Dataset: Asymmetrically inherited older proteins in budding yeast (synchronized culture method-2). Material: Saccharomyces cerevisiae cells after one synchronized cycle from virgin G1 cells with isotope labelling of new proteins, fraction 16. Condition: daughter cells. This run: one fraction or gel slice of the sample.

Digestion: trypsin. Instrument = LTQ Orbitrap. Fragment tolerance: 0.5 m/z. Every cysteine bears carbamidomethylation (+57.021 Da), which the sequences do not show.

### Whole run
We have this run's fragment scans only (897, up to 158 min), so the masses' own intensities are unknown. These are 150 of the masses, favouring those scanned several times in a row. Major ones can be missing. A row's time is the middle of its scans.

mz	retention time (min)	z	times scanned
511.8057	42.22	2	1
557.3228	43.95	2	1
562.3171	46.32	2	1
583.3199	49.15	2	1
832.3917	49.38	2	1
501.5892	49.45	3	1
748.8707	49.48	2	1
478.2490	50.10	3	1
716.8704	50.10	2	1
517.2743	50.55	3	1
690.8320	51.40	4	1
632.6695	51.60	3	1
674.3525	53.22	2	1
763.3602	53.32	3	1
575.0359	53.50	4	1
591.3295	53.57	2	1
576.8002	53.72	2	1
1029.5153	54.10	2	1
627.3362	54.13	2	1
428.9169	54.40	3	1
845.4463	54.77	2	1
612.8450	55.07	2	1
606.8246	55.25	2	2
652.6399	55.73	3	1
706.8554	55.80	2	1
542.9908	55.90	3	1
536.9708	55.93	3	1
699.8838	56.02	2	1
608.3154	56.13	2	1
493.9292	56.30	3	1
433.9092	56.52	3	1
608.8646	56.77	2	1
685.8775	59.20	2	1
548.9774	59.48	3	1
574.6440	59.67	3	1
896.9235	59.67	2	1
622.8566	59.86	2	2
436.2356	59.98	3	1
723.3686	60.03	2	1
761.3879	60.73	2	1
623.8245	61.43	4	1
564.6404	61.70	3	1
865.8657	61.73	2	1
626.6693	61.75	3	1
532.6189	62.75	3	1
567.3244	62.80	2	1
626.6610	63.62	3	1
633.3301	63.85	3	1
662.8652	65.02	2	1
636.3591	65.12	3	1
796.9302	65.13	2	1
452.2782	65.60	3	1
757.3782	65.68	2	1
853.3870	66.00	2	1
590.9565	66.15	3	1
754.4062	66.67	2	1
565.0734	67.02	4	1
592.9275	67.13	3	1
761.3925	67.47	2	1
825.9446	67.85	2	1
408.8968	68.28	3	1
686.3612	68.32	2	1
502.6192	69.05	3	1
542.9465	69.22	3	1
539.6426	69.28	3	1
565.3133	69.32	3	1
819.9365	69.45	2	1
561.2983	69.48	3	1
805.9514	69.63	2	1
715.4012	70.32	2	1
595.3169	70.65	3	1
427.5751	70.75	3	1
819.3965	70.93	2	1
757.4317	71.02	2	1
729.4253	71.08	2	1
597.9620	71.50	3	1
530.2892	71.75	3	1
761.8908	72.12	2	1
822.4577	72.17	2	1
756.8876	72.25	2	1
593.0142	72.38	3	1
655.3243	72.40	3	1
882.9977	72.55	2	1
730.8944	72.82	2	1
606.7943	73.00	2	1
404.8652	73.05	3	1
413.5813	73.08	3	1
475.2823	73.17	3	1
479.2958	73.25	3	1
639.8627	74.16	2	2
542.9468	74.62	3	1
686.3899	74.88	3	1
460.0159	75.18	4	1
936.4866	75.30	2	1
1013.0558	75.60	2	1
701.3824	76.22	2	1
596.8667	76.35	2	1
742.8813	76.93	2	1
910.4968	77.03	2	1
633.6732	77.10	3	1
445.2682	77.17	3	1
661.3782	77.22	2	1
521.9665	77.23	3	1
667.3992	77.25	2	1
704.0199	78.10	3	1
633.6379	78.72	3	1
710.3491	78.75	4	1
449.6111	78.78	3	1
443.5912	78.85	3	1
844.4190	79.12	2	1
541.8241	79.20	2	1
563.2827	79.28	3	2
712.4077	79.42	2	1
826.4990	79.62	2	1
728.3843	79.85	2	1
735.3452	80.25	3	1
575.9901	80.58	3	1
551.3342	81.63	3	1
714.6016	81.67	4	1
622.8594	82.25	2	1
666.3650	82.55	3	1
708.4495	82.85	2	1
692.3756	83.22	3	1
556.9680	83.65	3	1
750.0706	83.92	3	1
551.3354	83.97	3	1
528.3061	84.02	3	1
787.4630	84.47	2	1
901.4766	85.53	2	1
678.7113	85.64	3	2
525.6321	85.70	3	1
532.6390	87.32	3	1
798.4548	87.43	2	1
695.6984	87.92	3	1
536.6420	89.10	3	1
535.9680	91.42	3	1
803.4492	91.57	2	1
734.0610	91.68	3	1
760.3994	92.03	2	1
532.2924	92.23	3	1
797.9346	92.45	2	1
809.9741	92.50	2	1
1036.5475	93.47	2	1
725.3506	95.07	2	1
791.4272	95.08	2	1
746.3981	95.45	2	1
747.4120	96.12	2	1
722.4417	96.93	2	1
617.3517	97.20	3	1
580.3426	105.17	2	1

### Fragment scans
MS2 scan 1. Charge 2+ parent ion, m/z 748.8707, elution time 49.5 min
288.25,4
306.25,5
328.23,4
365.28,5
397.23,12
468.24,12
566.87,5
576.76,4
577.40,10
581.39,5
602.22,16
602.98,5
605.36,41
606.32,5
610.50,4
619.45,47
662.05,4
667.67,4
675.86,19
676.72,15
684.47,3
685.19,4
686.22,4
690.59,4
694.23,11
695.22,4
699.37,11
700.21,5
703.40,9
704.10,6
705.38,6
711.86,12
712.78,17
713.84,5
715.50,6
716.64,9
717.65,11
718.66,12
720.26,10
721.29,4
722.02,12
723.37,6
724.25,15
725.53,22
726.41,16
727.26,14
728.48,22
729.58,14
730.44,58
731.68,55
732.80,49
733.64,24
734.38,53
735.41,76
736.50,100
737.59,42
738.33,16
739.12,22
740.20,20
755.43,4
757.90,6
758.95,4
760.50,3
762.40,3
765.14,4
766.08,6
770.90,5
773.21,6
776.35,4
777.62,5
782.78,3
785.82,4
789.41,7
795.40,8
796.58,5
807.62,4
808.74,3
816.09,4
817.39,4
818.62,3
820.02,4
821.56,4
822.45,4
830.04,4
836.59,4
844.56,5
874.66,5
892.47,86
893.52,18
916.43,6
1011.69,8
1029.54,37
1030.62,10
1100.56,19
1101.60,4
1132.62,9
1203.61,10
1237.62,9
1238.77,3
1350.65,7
What each peak is: 365.28 [y3 +AFK] | 581.39 [y5 +SE] | 694.23 [y6 +L] | 795.40 [y7 +T] | 892.47 [y8 +P] | 1029.54 [y9 +H] | 1100.56 [y10 +A] | 1237.62 [y11 +H] | 619.45 [y11++] | 699.37 [y12++ +C] | 397.23 [b3 +VCH] | 468.24 [b4 +A] | 605.36 [b5 +H] | 916.43 [b8 +PTL] | 1132.62 [b10 +SE] | 1203.61 [b11 +A] | 1350.65 [b12 +F] | 675.86 [b12++] | 577.40 [a5] | 606.32 [b5 13C] | 695.22 [y6 13C] | 796.58 [y7 13C] | 893.52 [y8 13C] | 1030.62 [y9 13C] | 1101.60 [y10 13C] | 1238.77 [y11 13C]
Top candidate: VCHAHPTLSEAFK, very strong
Source protein: Dihydrolipoyl dehydrogenase, mitochondrial (LPD1, P09624)

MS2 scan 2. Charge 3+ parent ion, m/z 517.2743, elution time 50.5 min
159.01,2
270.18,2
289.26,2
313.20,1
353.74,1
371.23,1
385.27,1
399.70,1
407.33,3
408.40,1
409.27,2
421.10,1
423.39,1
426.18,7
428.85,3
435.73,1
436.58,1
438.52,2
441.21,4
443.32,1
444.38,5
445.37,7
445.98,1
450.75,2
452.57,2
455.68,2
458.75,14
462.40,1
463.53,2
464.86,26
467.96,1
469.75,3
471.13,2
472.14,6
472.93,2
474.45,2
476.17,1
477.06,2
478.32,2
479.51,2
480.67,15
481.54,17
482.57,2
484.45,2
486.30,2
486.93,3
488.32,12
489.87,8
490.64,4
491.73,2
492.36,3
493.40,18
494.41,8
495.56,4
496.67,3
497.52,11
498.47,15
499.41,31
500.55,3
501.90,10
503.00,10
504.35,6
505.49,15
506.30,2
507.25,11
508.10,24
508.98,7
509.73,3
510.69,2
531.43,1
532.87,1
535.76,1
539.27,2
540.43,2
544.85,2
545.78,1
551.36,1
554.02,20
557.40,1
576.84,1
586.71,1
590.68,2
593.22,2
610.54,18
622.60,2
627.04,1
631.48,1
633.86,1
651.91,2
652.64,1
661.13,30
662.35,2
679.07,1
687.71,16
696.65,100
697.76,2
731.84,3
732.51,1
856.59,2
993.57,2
What each peak is: 289.26 [y2 +NR] | 428.85 [y7++] | 610.54 [y10++ +LIH] | 661.13 [y11++ +T] | 696.65 [y12++ +A] | 464.86 [y12+++] | 731.84 [y13++ +A] | 444.38 [b5] | 488.32 [y8-H2O++ or y13+++] | 497.52 [y8++ or b10-H2O++] | 554.02 [y9++ or b11-H2O++]
Top candidate: SAATLIHSTELHNR, very strong
Source protein: Cu(2+) suppressing and bleomycin sensitive protein 1 (CUB1, Q08977)

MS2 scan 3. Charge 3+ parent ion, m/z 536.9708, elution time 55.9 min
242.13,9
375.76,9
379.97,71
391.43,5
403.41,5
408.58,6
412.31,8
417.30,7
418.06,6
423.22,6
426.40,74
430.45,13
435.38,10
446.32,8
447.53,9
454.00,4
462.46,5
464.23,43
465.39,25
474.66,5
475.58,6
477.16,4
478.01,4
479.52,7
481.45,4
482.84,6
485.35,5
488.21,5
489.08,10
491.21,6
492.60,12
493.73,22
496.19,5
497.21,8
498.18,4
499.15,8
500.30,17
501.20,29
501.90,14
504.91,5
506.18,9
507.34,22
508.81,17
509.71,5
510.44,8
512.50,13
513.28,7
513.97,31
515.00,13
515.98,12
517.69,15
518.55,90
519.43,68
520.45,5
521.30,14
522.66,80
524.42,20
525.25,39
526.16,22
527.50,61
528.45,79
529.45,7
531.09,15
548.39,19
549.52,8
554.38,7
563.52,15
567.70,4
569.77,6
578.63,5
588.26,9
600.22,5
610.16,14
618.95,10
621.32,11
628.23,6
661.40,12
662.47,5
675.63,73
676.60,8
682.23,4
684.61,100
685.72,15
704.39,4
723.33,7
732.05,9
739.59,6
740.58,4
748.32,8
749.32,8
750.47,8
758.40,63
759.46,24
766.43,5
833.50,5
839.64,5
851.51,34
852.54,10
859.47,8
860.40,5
What each peak is: 435.38 [y4] | 548.39 [y5 +L] | 661.40 [y6 +L] | 758.40 [y7 +P] | 379.97 [y7++] | 859.47 [y8 +T] | 563.52 [y10++ +HE] | 684.61 [y12++ +IE] | 242.13 [b2 +LK] | 621.32 [b5 +IEH] | 375.76 [b6++ +E] | 851.51 [b7 +T] | 426.40 [b7++] | 588.26 [b10++ +PLL] | 732.05 [b13++ +NSS] | 430.45 [y8++ or b11+++] | 549.52 [y5 13C] | 662.47 [y6 13C] | 759.46 [y7 13C] | 852.54 [b7 13C] | 860.40 [y8 13C]
Top candidate: LKIEHETPLLNSSK, very strong
Source protein: Actin patches distal protein 1 (APD1, P38281)

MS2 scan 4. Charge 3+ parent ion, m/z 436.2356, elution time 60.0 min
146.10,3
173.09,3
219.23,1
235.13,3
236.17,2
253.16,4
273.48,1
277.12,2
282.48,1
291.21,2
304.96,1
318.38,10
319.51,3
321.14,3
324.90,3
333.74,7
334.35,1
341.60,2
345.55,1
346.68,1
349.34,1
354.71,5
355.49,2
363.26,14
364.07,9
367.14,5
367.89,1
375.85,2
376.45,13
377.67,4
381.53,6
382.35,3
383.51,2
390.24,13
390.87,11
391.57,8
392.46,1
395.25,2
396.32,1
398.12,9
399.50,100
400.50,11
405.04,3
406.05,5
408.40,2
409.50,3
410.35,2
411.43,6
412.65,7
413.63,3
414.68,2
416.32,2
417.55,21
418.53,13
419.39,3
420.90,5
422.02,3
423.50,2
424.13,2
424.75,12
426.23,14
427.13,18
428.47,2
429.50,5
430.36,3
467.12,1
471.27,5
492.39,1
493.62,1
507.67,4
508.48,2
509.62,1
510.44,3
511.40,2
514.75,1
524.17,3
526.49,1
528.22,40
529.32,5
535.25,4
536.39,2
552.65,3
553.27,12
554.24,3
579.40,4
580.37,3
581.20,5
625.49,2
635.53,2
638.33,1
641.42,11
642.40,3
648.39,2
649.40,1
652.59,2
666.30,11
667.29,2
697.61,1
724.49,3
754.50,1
What each peak is: 471.27 [y4] | 641.42 [y6 +IG] | 253.16 [b2 +DH] | 553.27 [b4 +YH] | 666.30 [b5 +L] | 390.24 [b6++ +I] | 398.12 [b3-H2O or y10+++] | 528.22 [y5 or y9++] | 554.24 [b4 13C] | 642.40 [y6 13C] | 667.29 [b5 13C]
Top candidate: DHYHLIGPLNK, very strong
Source protein: Glycogen [starch] synthase isoform 2 (GSY2, P27472)

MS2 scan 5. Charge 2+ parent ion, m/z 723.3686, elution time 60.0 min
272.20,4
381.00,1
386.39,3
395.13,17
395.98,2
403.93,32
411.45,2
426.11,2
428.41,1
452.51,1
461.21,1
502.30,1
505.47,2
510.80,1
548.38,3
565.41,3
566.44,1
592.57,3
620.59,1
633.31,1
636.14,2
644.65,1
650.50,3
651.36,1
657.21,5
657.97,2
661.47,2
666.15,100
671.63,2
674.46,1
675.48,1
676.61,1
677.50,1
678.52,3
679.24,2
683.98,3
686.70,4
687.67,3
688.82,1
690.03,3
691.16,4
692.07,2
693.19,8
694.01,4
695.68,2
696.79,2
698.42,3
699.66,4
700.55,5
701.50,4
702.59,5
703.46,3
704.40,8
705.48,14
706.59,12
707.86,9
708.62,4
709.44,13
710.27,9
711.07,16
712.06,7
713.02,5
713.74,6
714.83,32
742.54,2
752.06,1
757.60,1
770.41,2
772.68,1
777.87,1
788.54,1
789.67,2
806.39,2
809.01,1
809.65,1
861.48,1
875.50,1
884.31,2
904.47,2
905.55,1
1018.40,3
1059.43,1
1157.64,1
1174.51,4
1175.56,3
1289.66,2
What each peak is: 272.20 [y2 +PR] | 565.41 [y4 +HR] | 678.52 [y5 +I] | 806.39 [y6 +Q] | 403.93 [y6++] | 592.57 [y9++ +YVD] | 666.15 [y10++ +F] | 1018.40 [b8] | 1174.51 [b9 +R] | 548.38 [y4-NH3] | 904.47 [y7-NH3] | 714.83 [p-H2O++] | 566.44 [y4 13C] | 905.55 [y7-NH3 13C] | 1175.56 [b9 13C]
Top candidate: DFYVDQIHRPR, very strong
Source protein: Ceramide very long chain fatty acid hydroxylase SCS7 (SCS7, Q03529)

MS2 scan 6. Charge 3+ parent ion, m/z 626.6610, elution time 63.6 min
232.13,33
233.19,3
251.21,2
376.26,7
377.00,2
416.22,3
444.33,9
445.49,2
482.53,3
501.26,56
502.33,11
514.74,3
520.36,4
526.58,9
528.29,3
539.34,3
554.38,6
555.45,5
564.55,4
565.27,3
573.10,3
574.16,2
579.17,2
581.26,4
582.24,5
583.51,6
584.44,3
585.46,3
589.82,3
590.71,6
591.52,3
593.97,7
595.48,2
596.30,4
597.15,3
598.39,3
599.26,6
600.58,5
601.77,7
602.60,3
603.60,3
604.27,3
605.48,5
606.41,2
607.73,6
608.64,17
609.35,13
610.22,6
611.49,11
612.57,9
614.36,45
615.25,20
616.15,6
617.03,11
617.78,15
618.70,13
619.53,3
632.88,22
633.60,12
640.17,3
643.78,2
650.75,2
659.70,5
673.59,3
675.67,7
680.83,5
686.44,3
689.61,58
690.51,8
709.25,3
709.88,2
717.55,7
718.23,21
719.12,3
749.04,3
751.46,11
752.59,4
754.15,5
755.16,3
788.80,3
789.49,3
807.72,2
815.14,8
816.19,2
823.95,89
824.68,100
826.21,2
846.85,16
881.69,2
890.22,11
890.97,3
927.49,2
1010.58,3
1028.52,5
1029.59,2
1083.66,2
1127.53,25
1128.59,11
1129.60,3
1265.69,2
What each peak is: 232.13 [y2 +GR] | 444.33 [y4 +PD] | 501.26 [y5 +G] | 614.36 [y6 +I] | 751.46 [y7 +H] | 526.58 [y14+++] | 846.85 [y15++ +D] | 890.22 [y16++ +S] | 927.49 [b8] | 1028.52 [b9 +T] | 514.74 [b9++] | 1127.53 [b10 +V] | 632.88 [b11++ +H] | 689.61 [b12++ +I] | 718.23 [b13++ +G] | 823.95 [b15++ +PD] | 596.30 [y6-H2O] | 1010.58 [b9-H2O] | 445.49 [y4 13C] | 502.33 [y5 13C] | 615.25 [y6 13C] | 752.59 [y7 13C] | 1029.59 [b9 13C] | 1128.59 [b10 13C]
Top candidate: VSDCVRPITVHIGPDGR, very strong
Source protein: GRASP65 homolog protein 1 (GRH1, Q04410)

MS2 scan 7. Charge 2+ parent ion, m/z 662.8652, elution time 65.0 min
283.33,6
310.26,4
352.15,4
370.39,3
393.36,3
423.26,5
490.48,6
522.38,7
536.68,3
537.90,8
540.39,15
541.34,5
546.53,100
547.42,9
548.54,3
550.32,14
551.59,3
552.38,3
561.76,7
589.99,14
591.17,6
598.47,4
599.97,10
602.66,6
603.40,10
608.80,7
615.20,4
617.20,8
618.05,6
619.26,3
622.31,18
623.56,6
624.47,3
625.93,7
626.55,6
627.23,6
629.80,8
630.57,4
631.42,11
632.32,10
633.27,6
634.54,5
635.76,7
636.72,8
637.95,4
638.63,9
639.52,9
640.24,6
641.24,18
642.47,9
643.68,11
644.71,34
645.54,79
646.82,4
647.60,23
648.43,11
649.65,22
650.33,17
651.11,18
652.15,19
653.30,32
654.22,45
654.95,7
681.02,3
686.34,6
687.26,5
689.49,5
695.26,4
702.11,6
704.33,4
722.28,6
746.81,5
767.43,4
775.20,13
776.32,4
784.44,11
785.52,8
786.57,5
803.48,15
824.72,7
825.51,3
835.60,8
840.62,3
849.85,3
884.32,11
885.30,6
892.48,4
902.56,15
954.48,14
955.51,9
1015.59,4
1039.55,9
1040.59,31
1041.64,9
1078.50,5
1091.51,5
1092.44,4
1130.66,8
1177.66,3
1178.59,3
What each peak is: 603.40 [y7] | 803.48 [y9 +TV] | 902.56 [y10 +V] | 1015.59 [y11 +I] | 1130.66 [y12 +D] | 310.26 [b3 +GHD] | 423.26 [b4 +I] | 522.38 [b5 +V] | 722.28 [b7 +TV] | 835.60 [b8 +I] | 892.48 [b9 +G] | 589.99 [b13++] | 704.33 [b7-H2O] | 654.22 [p-H2O++]
Top candidate: GHDIVTVIGGATGK, very strong
Source protein: Tyrosine--tRNA ligase, mitochondrial (MSY1, P48527)

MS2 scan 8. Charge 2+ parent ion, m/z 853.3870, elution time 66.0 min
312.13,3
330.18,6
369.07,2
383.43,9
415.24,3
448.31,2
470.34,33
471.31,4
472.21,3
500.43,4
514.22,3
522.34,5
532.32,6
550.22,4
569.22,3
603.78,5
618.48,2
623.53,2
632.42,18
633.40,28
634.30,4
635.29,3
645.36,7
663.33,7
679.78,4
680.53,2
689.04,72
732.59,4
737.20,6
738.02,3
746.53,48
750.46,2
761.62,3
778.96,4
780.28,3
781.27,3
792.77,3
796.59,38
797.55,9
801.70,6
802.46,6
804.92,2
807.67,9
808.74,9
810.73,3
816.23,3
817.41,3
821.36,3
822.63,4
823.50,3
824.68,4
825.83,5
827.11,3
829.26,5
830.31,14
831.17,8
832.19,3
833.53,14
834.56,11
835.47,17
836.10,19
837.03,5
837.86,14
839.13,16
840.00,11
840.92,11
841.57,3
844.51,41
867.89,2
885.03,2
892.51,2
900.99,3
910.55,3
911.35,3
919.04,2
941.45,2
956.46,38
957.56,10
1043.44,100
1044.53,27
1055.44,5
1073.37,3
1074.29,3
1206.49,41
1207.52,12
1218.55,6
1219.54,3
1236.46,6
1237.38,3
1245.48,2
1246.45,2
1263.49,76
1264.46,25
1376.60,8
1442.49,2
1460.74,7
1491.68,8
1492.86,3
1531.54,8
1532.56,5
What each peak is: 383.43 [y3 +HAR] | 470.34 [y4 +S] | 633.40 [y5 +Y] | 796.59 [y6 +Y] | 956.46 [y7 +C] | 1043.44 [y8 +S] | 1206.49 [y9 +Y] | 1263.49 [y10 +G] | 632.42 [y10++] | 1376.60 [y11 +L] | 689.04 [y11++] | 1491.68 [y12 +D] | 746.53 [y12++] | 330.18 [b3 +ITD] | 500.43 [b5 +LG] | 663.33 [b6 +Y] | 750.46 [b7 +S] | 910.55 [b8 +C] | 1236.46 [b10 +YY] | 1460.74 [b12 +SH] | 1531.54 [b13 +A] | 1245.48 [y10-H2O] | 312.13 [b3-H2O] | 645.36 [b6-H2O] | 892.51 [b8-H2O] | 1055.44 [b9-H2O] | 1218.55 [b10-H2O] | 415.24 [a4] | 844.51 [p-H2O++] | 471.31 [y4 13C] | 634.30 [y5 13C] | 797.55 [y6 13C] | 957.56 [y7 13C] | 1044.53 [y8 13C] | 1207.52 [y9 13C] | 1219.54 [b10-H2O 13C] | 1237.38 [b10 13C] | 1264.46 [y10 13C] | 1492.86 [y12 13C] | 1532.56 [b13 13C]
Top candidate: ITDLGYSCYYSHAR, very strong
Source protein: ATP-dependent RNA helicase DHH1 (DHH1, P39517)

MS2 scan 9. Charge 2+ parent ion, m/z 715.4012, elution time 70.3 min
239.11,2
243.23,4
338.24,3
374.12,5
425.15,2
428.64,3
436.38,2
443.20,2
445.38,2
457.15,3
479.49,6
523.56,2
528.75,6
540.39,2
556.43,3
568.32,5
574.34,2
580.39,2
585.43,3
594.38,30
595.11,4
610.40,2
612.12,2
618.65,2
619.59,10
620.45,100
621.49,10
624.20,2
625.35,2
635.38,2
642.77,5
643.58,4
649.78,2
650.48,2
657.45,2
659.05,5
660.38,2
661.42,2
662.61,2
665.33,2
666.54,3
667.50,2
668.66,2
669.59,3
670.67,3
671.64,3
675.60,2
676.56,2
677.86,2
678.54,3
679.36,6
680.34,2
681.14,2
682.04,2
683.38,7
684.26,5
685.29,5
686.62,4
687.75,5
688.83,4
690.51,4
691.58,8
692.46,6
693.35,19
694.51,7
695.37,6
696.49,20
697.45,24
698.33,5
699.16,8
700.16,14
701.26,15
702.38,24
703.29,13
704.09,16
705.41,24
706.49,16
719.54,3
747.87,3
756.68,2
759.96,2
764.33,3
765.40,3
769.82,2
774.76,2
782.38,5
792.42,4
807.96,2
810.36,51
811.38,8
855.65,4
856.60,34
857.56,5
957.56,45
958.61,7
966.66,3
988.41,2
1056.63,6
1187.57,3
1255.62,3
What each peak is: 620.45 [y6] | 719.54 [y7 +V] | 856.60 [y8 +H] | 957.56 [y9 +T] | 1056.63 [y10 +V] | 1187.57 [y11 +M] | 594.38 [y11++] | 243.23 [b2 +IE] | 374.12 [b3 +M] | 810.36 [b7] | 702.38 [y7-NH3] | 556.43 [b5-H2O] | 693.35 [b6-H2O] | 792.42 [b7-H2O] | 621.49 [y6 13C] | 694.51 [b6-H2O 13C] | 703.29 [y7-NH3 13C] | 811.38 [b7 13C] | 857.56 [y8 13C] | 958.61 [y9 13C]
Top candidate: IEMVTHVPSALAR(+6), very strong
Source protein: GPI transamidase component GPI16 (GPI16, P38875)

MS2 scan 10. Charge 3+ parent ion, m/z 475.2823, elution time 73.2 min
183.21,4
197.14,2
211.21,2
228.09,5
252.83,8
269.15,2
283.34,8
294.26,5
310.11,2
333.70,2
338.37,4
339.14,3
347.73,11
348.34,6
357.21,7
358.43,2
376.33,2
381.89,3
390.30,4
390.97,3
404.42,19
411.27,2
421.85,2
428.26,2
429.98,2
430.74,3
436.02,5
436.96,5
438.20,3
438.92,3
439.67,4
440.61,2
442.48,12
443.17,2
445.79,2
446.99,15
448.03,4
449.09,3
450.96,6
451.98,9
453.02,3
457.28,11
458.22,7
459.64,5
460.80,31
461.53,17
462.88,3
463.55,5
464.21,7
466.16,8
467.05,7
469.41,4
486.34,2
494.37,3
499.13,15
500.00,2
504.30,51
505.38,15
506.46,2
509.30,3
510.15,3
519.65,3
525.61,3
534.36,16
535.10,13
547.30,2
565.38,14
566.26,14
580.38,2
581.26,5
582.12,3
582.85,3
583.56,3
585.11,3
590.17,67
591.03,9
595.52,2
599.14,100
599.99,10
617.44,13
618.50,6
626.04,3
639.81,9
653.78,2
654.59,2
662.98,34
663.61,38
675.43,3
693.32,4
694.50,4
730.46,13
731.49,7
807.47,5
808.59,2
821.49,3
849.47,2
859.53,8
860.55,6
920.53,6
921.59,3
What each peak is: 294.26 [y2 +FK] | 504.30 [y4 +PL] | 252.83 [y4++] | 617.44 [y5 +I] | 730.46 [y6 +L] | 859.53 [y7 +E] | 499.13 [y8++ +H] | 534.36 [y9++ +A] | 599.14 [y10++ +E] | 662.98 [y11++ +K] | 442.48 [y11+++] | 228.09 [b2 +VK] | 357.21 [b3 +E] | 428.26 [b4 +A] | 565.38 [b5 +H] | 347.73 [b6++ +E] | 807.47 [b7 +L] | 404.42 [b7++] | 920.53 [b8 +I] | 460.80 [b8++] | 639.81 [b11++ +PLF] | 486.34 [y4-H2O] | 547.30 [b5-H2O] | 451.98 [b8-H2O++] | 505.38 [y4 13C] | 618.50 [y5 13C] | 731.49 [y6 13C] | 808.59 [b7 13C] | 860.55 [y7 13C] | 921.59 [b8 13C]
Top candidate: VKEAHELIPLFK, very strong
Source protein: Acetyl-CoA hydrolase (ACH1, P32316)

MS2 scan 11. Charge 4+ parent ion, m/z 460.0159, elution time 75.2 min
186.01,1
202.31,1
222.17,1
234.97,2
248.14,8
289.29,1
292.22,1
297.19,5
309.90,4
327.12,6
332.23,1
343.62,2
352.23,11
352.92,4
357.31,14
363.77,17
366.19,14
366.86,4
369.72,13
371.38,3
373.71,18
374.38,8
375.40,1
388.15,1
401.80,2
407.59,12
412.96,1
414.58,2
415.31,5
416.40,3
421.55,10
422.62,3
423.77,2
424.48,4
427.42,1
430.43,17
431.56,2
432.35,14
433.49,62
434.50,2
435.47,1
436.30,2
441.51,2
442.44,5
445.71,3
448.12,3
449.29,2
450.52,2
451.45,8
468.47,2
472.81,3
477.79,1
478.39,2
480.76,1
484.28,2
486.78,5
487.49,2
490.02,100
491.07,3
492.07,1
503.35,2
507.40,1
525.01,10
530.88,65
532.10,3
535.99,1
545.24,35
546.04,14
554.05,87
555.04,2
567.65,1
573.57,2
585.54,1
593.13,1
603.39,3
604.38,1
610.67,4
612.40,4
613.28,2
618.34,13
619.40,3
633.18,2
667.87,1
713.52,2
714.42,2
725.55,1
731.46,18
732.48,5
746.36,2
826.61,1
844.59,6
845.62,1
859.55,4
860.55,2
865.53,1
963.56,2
What each peak is: 433.49 [y7++] | 490.02 [y8++ +I] | 554.05 [y9++ +Q] | 369.72 [y9+++] | 407.59 [y10+++ +I] | 530.88 [y14+++] | 248.14 [b2 +LK(+6)] | 503.35 [b5 +PAS] | 618.34 [b6 +D] | 731.46 [b7 +I] | 366.19 [b7++] | 859.55 [b8 +Q] | 430.43 [b8++] | 486.78 [b9++ +I] | 619.40 [b6 13C] | 732.48 [b7 13C] | 860.55 [b8 13C]
Top candidate: LK(+6)PASDIQILYDHGVR(+6), strong
Source protein: Pyridoxal phosphate homeostasis protein (YBL036C, P38197)

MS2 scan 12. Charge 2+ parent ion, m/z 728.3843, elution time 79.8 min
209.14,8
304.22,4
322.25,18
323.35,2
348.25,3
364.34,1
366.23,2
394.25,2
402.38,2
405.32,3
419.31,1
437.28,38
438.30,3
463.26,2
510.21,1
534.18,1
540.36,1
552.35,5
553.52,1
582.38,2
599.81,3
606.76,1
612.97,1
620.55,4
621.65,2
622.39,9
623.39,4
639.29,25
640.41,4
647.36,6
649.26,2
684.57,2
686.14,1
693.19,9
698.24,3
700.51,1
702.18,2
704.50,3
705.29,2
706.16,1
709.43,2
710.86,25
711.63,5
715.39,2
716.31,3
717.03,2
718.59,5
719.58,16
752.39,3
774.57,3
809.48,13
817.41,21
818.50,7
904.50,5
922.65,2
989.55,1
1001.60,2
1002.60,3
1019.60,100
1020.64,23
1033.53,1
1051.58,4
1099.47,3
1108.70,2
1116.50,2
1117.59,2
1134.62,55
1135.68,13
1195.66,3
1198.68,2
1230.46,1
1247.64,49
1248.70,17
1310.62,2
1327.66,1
What each peak is: 348.25 [y3 +SNK] | 552.35 [y5 +FG] | 639.29 [y6 +S] | 752.39 [y7 +I] | 809.48 [y8 +G] | 922.65 [y9 +L] | 1019.60 [y10 +P] | 1134.62 [y11 +D] | 1247.64 [y12 +I] | 693.19 [y13++ +H] | 209.14 [b2 +AH] | 322.25 [b3 +I] | 437.28 [b4 +D] | 647.36 [b6 +PL] | 704.50 [b7 +G] | 817.41 [b8 +I] | 1051.58 [b10 +SF] | 1195.66 [b12 +GS] | 622.39 [y6-NH3] | 1002.60 [y10-NH3] | 1116.50 [y11-H2O] | 304.22 [b3-H2O] | 719.58 [p-H2O++] | 438.30 [b4 13C] | 553.52 [y5 13C] | 623.39 [y6-NH3 13C] | 640.41 [y6 13C] | 818.50 [b8 13C] | 1020.64 [y10 13C] | 1135.68 [y11 13C] | 1248.70 [y12 13C]
Top candidate: AHIDPLGISFGSNK, very strong
Source protein: 2-oxoglutarate dehydrogenase, mitochondrial (KGD1, P20967)

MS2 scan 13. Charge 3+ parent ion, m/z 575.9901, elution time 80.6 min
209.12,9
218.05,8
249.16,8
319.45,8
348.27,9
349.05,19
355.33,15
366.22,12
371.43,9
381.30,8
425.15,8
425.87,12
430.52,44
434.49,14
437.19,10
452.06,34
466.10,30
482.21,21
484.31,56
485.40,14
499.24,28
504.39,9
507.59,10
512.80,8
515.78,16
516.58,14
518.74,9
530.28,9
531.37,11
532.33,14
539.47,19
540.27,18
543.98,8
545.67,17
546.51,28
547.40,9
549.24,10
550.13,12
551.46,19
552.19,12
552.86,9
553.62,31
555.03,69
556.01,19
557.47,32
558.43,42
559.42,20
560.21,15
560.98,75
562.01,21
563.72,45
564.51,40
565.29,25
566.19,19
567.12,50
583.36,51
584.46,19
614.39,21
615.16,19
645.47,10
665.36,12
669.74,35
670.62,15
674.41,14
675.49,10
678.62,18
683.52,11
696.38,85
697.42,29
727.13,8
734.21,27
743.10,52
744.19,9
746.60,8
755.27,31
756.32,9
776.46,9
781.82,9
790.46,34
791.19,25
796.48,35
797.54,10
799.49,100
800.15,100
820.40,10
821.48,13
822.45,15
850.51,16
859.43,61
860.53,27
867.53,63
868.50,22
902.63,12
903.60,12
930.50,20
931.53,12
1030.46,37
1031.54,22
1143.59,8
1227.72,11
What each peak is: 218.05 [y2 +AK] | 355.33 [y3 +H] | 484.31 [y4 +E] | 583.36 [y5 +V] | 696.38 [y6 +L] | 859.43 [y7 +Y] | 430.52 [y7++] | 930.50 [y8 +A] | 466.10 [y8++] | 1227.72 [y11 +PSL] | 614.39 [y11++] | 678.62 [y12++ +Q] | 743.10 [y13++ +E] | 799.49 [y14++ +L] | 499.24 [b4] | 796.48 [b7 +PSL] | 867.53 [b8 +A] | 434.49 [b8++] | 1030.46 [b9 +Y] | 515.78 [b9++] | 1143.59 [b10 +L] | 755.27 [b13++ +VEH] | 790.46 [b14++ +A] | 665.36 [b6-H2O] | 485.40 [y4 13C] | 584.46 [y5 13C] | 697.42 [y6 13C] | 797.54 [b7 13C] | 860.53 [y7 13C] | 868.50 [b8 13C] | 931.53 [y8 13C] | 1031.54 [b9 13C]
Top candidate: KLEQPSLAYLVEHAK, very strong
Source protein: Nuclear migration protein NUM1 (NUM1, Q00402)

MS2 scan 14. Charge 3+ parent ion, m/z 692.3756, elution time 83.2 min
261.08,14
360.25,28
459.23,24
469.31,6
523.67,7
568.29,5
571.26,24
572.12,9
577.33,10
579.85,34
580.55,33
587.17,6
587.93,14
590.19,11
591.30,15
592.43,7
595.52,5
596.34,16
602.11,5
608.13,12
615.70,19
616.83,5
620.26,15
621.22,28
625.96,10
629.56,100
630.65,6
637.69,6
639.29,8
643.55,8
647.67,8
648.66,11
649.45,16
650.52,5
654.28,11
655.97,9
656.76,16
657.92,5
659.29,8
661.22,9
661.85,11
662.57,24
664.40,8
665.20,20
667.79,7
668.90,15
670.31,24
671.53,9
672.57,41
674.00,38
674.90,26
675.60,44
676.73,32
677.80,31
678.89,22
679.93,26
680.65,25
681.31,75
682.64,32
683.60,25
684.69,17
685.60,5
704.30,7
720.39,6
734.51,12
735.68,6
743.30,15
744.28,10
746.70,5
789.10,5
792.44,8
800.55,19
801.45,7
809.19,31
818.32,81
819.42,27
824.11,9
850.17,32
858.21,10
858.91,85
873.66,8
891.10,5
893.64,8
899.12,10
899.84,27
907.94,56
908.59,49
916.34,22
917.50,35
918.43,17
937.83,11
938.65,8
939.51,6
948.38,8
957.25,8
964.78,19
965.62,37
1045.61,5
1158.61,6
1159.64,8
What each peak is: 261.08 [y2 +NK] | 360.25 [y3 +V] | 590.19 [y5 +MV] | 704.30 [y6 +N] | 818.32 [y7 +N] | 917.50 [y8 +V] | 1045.61 [y9 +Q] | 1159.64 [y10 +N] | 580.55 [y10++] | 591.30 [b6] | 916.34 [b9 +VPE] | 1158.61 [b11 +NQ] | 579.85 [b11++] | 629.56 [b12++ +V] | 809.19 [b15++ +NNM] | 858.91 [b16++ +V] | 907.94 [b17++ +V] | 743.30 [b14++ or y13++] | 592.43 [b6 13C] | 819.42 [y7 13C] | 918.43 [y8 13C]
Top candidate: GLHIGLVPENQVNNMVVNK, very strong
Source protein: Exportin-T (LOS1, P33418)

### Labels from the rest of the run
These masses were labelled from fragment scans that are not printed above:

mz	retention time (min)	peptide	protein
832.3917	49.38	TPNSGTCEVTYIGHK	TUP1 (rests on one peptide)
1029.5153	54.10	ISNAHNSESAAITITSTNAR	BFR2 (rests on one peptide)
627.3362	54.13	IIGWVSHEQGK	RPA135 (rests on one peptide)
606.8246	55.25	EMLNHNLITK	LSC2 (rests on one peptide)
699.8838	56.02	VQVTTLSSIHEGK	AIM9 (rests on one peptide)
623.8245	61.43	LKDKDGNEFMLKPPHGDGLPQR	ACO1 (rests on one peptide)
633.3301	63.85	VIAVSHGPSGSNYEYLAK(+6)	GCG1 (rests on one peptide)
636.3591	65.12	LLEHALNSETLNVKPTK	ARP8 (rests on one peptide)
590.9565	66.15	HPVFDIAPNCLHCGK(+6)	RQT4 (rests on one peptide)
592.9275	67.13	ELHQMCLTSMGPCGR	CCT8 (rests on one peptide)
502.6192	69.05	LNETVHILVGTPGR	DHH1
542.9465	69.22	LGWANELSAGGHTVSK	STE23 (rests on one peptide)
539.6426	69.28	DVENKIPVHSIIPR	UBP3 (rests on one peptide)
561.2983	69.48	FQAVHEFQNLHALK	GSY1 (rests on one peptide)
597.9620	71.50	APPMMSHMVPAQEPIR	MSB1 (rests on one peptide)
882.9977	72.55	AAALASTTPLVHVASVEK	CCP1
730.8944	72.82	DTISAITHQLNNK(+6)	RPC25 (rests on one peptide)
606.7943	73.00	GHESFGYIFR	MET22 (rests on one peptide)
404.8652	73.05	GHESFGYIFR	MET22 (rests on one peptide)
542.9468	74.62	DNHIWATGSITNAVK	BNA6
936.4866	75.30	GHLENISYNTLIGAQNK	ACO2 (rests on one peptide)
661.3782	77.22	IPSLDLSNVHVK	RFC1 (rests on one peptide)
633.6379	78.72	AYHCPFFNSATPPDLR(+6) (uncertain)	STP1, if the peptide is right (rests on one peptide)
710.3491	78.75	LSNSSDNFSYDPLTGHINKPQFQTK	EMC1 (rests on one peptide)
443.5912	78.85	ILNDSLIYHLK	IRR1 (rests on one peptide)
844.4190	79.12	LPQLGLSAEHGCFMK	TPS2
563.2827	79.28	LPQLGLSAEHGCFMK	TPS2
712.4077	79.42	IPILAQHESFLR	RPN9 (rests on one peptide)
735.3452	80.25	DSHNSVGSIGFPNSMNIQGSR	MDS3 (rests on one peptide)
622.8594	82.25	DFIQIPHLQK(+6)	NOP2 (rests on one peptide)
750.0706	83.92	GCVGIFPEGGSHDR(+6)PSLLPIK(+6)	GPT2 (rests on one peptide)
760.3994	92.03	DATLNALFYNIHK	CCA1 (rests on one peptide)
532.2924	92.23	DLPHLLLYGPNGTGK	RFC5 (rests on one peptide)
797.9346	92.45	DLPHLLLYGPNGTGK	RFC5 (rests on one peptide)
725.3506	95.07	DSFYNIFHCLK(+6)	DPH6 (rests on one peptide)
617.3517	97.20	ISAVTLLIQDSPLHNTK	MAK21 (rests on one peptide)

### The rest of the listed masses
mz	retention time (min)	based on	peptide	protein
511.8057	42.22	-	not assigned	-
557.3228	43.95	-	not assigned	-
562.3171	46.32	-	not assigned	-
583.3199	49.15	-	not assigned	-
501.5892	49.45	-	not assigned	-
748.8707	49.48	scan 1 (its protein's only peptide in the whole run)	VCHAHPTLSEAFK	LPD1 (rests on one peptide)
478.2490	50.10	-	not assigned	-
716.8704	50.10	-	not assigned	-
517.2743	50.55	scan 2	SAATLIHSTELHNR	CUB1
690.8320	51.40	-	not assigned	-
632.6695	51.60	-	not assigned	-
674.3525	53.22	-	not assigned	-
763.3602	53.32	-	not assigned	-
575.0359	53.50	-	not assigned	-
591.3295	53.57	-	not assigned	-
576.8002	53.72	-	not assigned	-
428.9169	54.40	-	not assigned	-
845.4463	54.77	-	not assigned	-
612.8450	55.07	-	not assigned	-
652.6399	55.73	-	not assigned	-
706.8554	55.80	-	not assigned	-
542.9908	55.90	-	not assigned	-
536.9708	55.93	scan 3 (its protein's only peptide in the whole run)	LKIEHETPLLNSSK	APD1 (rests on one peptide)
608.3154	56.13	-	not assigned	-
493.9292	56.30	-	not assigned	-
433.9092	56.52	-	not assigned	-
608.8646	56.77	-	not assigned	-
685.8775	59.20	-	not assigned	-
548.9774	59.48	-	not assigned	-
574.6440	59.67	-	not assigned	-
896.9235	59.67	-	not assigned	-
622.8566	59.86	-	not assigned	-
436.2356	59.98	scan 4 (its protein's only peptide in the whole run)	DHYHLIGPLNK	GSY2 (rests on one peptide)
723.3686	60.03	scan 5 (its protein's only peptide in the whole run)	DFYVDQIHRPR	SCS7 (rests on one peptide)
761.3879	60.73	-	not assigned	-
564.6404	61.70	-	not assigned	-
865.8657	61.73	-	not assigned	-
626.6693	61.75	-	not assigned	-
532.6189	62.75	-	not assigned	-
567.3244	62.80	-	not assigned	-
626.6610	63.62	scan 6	VSDCVRPITVHIGPDGR	GRH1
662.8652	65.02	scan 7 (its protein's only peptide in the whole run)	GHDIVTVIGGATGK	MSY1 (rests on one peptide)
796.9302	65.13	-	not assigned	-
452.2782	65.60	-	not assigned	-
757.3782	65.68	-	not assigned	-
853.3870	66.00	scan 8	ITDLGYSCYYSHAR	DHH1
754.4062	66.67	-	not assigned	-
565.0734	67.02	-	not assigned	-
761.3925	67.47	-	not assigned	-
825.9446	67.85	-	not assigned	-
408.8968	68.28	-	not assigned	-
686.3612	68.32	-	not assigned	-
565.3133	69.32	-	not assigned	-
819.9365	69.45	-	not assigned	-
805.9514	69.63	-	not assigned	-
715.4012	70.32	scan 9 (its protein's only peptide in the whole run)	IEMVTHVPSALAR(+6)	GPI16 (rests on one peptide)
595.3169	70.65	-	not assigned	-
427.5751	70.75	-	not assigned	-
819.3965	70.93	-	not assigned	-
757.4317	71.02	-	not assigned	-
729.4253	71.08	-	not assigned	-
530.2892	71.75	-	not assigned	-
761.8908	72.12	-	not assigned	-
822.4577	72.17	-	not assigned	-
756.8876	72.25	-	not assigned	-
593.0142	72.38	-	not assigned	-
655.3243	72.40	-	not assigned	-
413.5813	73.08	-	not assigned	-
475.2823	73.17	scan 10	VKEAHELIPLFK	ACH1
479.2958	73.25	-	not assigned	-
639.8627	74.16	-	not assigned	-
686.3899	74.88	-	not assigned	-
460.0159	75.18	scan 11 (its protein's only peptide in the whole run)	LK(+6)PASDIQILYDHGVR(+6)	YBL036C (rests on one peptide)
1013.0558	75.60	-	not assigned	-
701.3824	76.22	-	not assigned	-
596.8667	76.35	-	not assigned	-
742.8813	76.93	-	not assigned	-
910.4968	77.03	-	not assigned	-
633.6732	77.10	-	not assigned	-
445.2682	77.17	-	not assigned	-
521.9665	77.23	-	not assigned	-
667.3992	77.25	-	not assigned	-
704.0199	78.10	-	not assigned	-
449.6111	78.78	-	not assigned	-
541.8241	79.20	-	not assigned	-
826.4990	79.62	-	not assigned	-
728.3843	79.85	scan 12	AHIDPLGISFGSNK	KGD1
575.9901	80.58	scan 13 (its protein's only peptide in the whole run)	KLEQPSLAYLVEHAK	NUM1 (rests on one peptide)
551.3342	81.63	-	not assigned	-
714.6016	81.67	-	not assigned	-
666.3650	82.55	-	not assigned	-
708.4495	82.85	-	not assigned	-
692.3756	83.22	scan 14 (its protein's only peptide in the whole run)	GLHIGLVPENQVNNMVVNK	LOS1 (rests on one peptide)
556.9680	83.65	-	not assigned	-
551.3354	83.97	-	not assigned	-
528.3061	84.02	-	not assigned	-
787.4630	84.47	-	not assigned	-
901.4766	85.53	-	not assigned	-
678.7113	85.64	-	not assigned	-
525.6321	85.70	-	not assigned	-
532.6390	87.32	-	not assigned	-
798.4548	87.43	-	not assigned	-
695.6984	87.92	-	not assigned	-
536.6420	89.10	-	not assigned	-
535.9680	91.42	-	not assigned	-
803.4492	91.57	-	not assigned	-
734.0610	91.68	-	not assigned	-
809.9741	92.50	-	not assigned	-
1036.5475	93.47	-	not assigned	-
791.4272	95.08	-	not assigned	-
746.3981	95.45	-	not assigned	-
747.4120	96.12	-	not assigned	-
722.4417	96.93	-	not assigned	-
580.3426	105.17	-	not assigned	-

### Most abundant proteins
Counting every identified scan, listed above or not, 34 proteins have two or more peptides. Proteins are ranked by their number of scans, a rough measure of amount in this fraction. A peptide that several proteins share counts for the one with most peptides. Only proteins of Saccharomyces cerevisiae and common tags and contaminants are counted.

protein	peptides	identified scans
Elongation factor 1-alpha (TEF1, P02994)	2	57
Pyruvate kinase 1 (CDC19, P00549)	2	7
Phosphoribosylformylglycinamidine synthase (ADE6, P38972)	4	4
DNA-directed RNA polymerase II subunit RPB2 (RPB2, P08518)	3	4
Trehalose-phosphatase (TPS2, P31688)	2	4
2-oxoglutarate dehydrogenase, mitochondrial (KGD1, P20967)	2	4
Glutamine--tRNA ligase (GLN4, P13188)	2	3
Acetyl-CoA hydrolase (ACH1, P32316)	2	3
Nicotinate-nucleotide pyrophosphorylase [carboxylating] (BNA6, P43619)	2	3
Nuclear localization sequence-binding protein (NSR1, P27476)	2	3
Fructose-bisphosphate aldolase (FBA1, P14540)	2	3
Enhancer of translation termination 1 (ETT1, Q08421)	2	3
Fumarate reductase 1 (FRD1, P32614)	2	3
Small ribosomal subunit protein eS4B (RPS4B, P0CX36)	2	3
Ornithine aminotransferase (CAR2, P07991)	2	3
26S proteasome regulatory subunit RPN1 (RPN1, P38764)	2	3
Myosin-5 (MYO5, Q04439)	2	3
Small ribosomal subunit protein eS8A (RPS8A, P0CX39)	2	3
Small ribosomal subunit protein RACK1 (ASC1, P38011)	2	3
ATP-dependent RNA helicase DHH1 (DHH1, P39517)	2	2
Phosphoglucomutase 2 (PGM2, P37012)	2	2
Large ribosomal subunit protein uL4A (RPL4A, P10664) (or a close relative)	2	2
NADPH dehydrogenase 2 (OYE2, Q03558)	2	2
Cytochrome c peroxidase, mitochondrial (CCP1, P00431)	2	2
Carboxypeptidase S (CPS1, P27614)	2	2
Protein transport protein SEC31 (SEC31, P38968)	2	2
Cu(2+) suppressing and bleomycin sensitive protein 1 (CUB1, Q08977)	2	2
Ceramide synthase subunit LIP1 (LIP1, Q03579)	2	2
6-phosphogluconolactonase 3 (SOL3, P38858)	2	2
Ribose-phosphate pyrophosphokinase 1 (PRS1, P32895)	2	2
GRASP65 homolog protein 1 (GRH1, Q04410)	2	2
Ubiquitin-ribosomal protein eS31 fusion protein (RPS31, P05759)	2	2
Phosphoglycerate kinase (PGK1, P00560)	2	2
Keratin, type II cytoskeletal 1 (KRT1, P04264, Homo sapiens), a common contaminant	2	2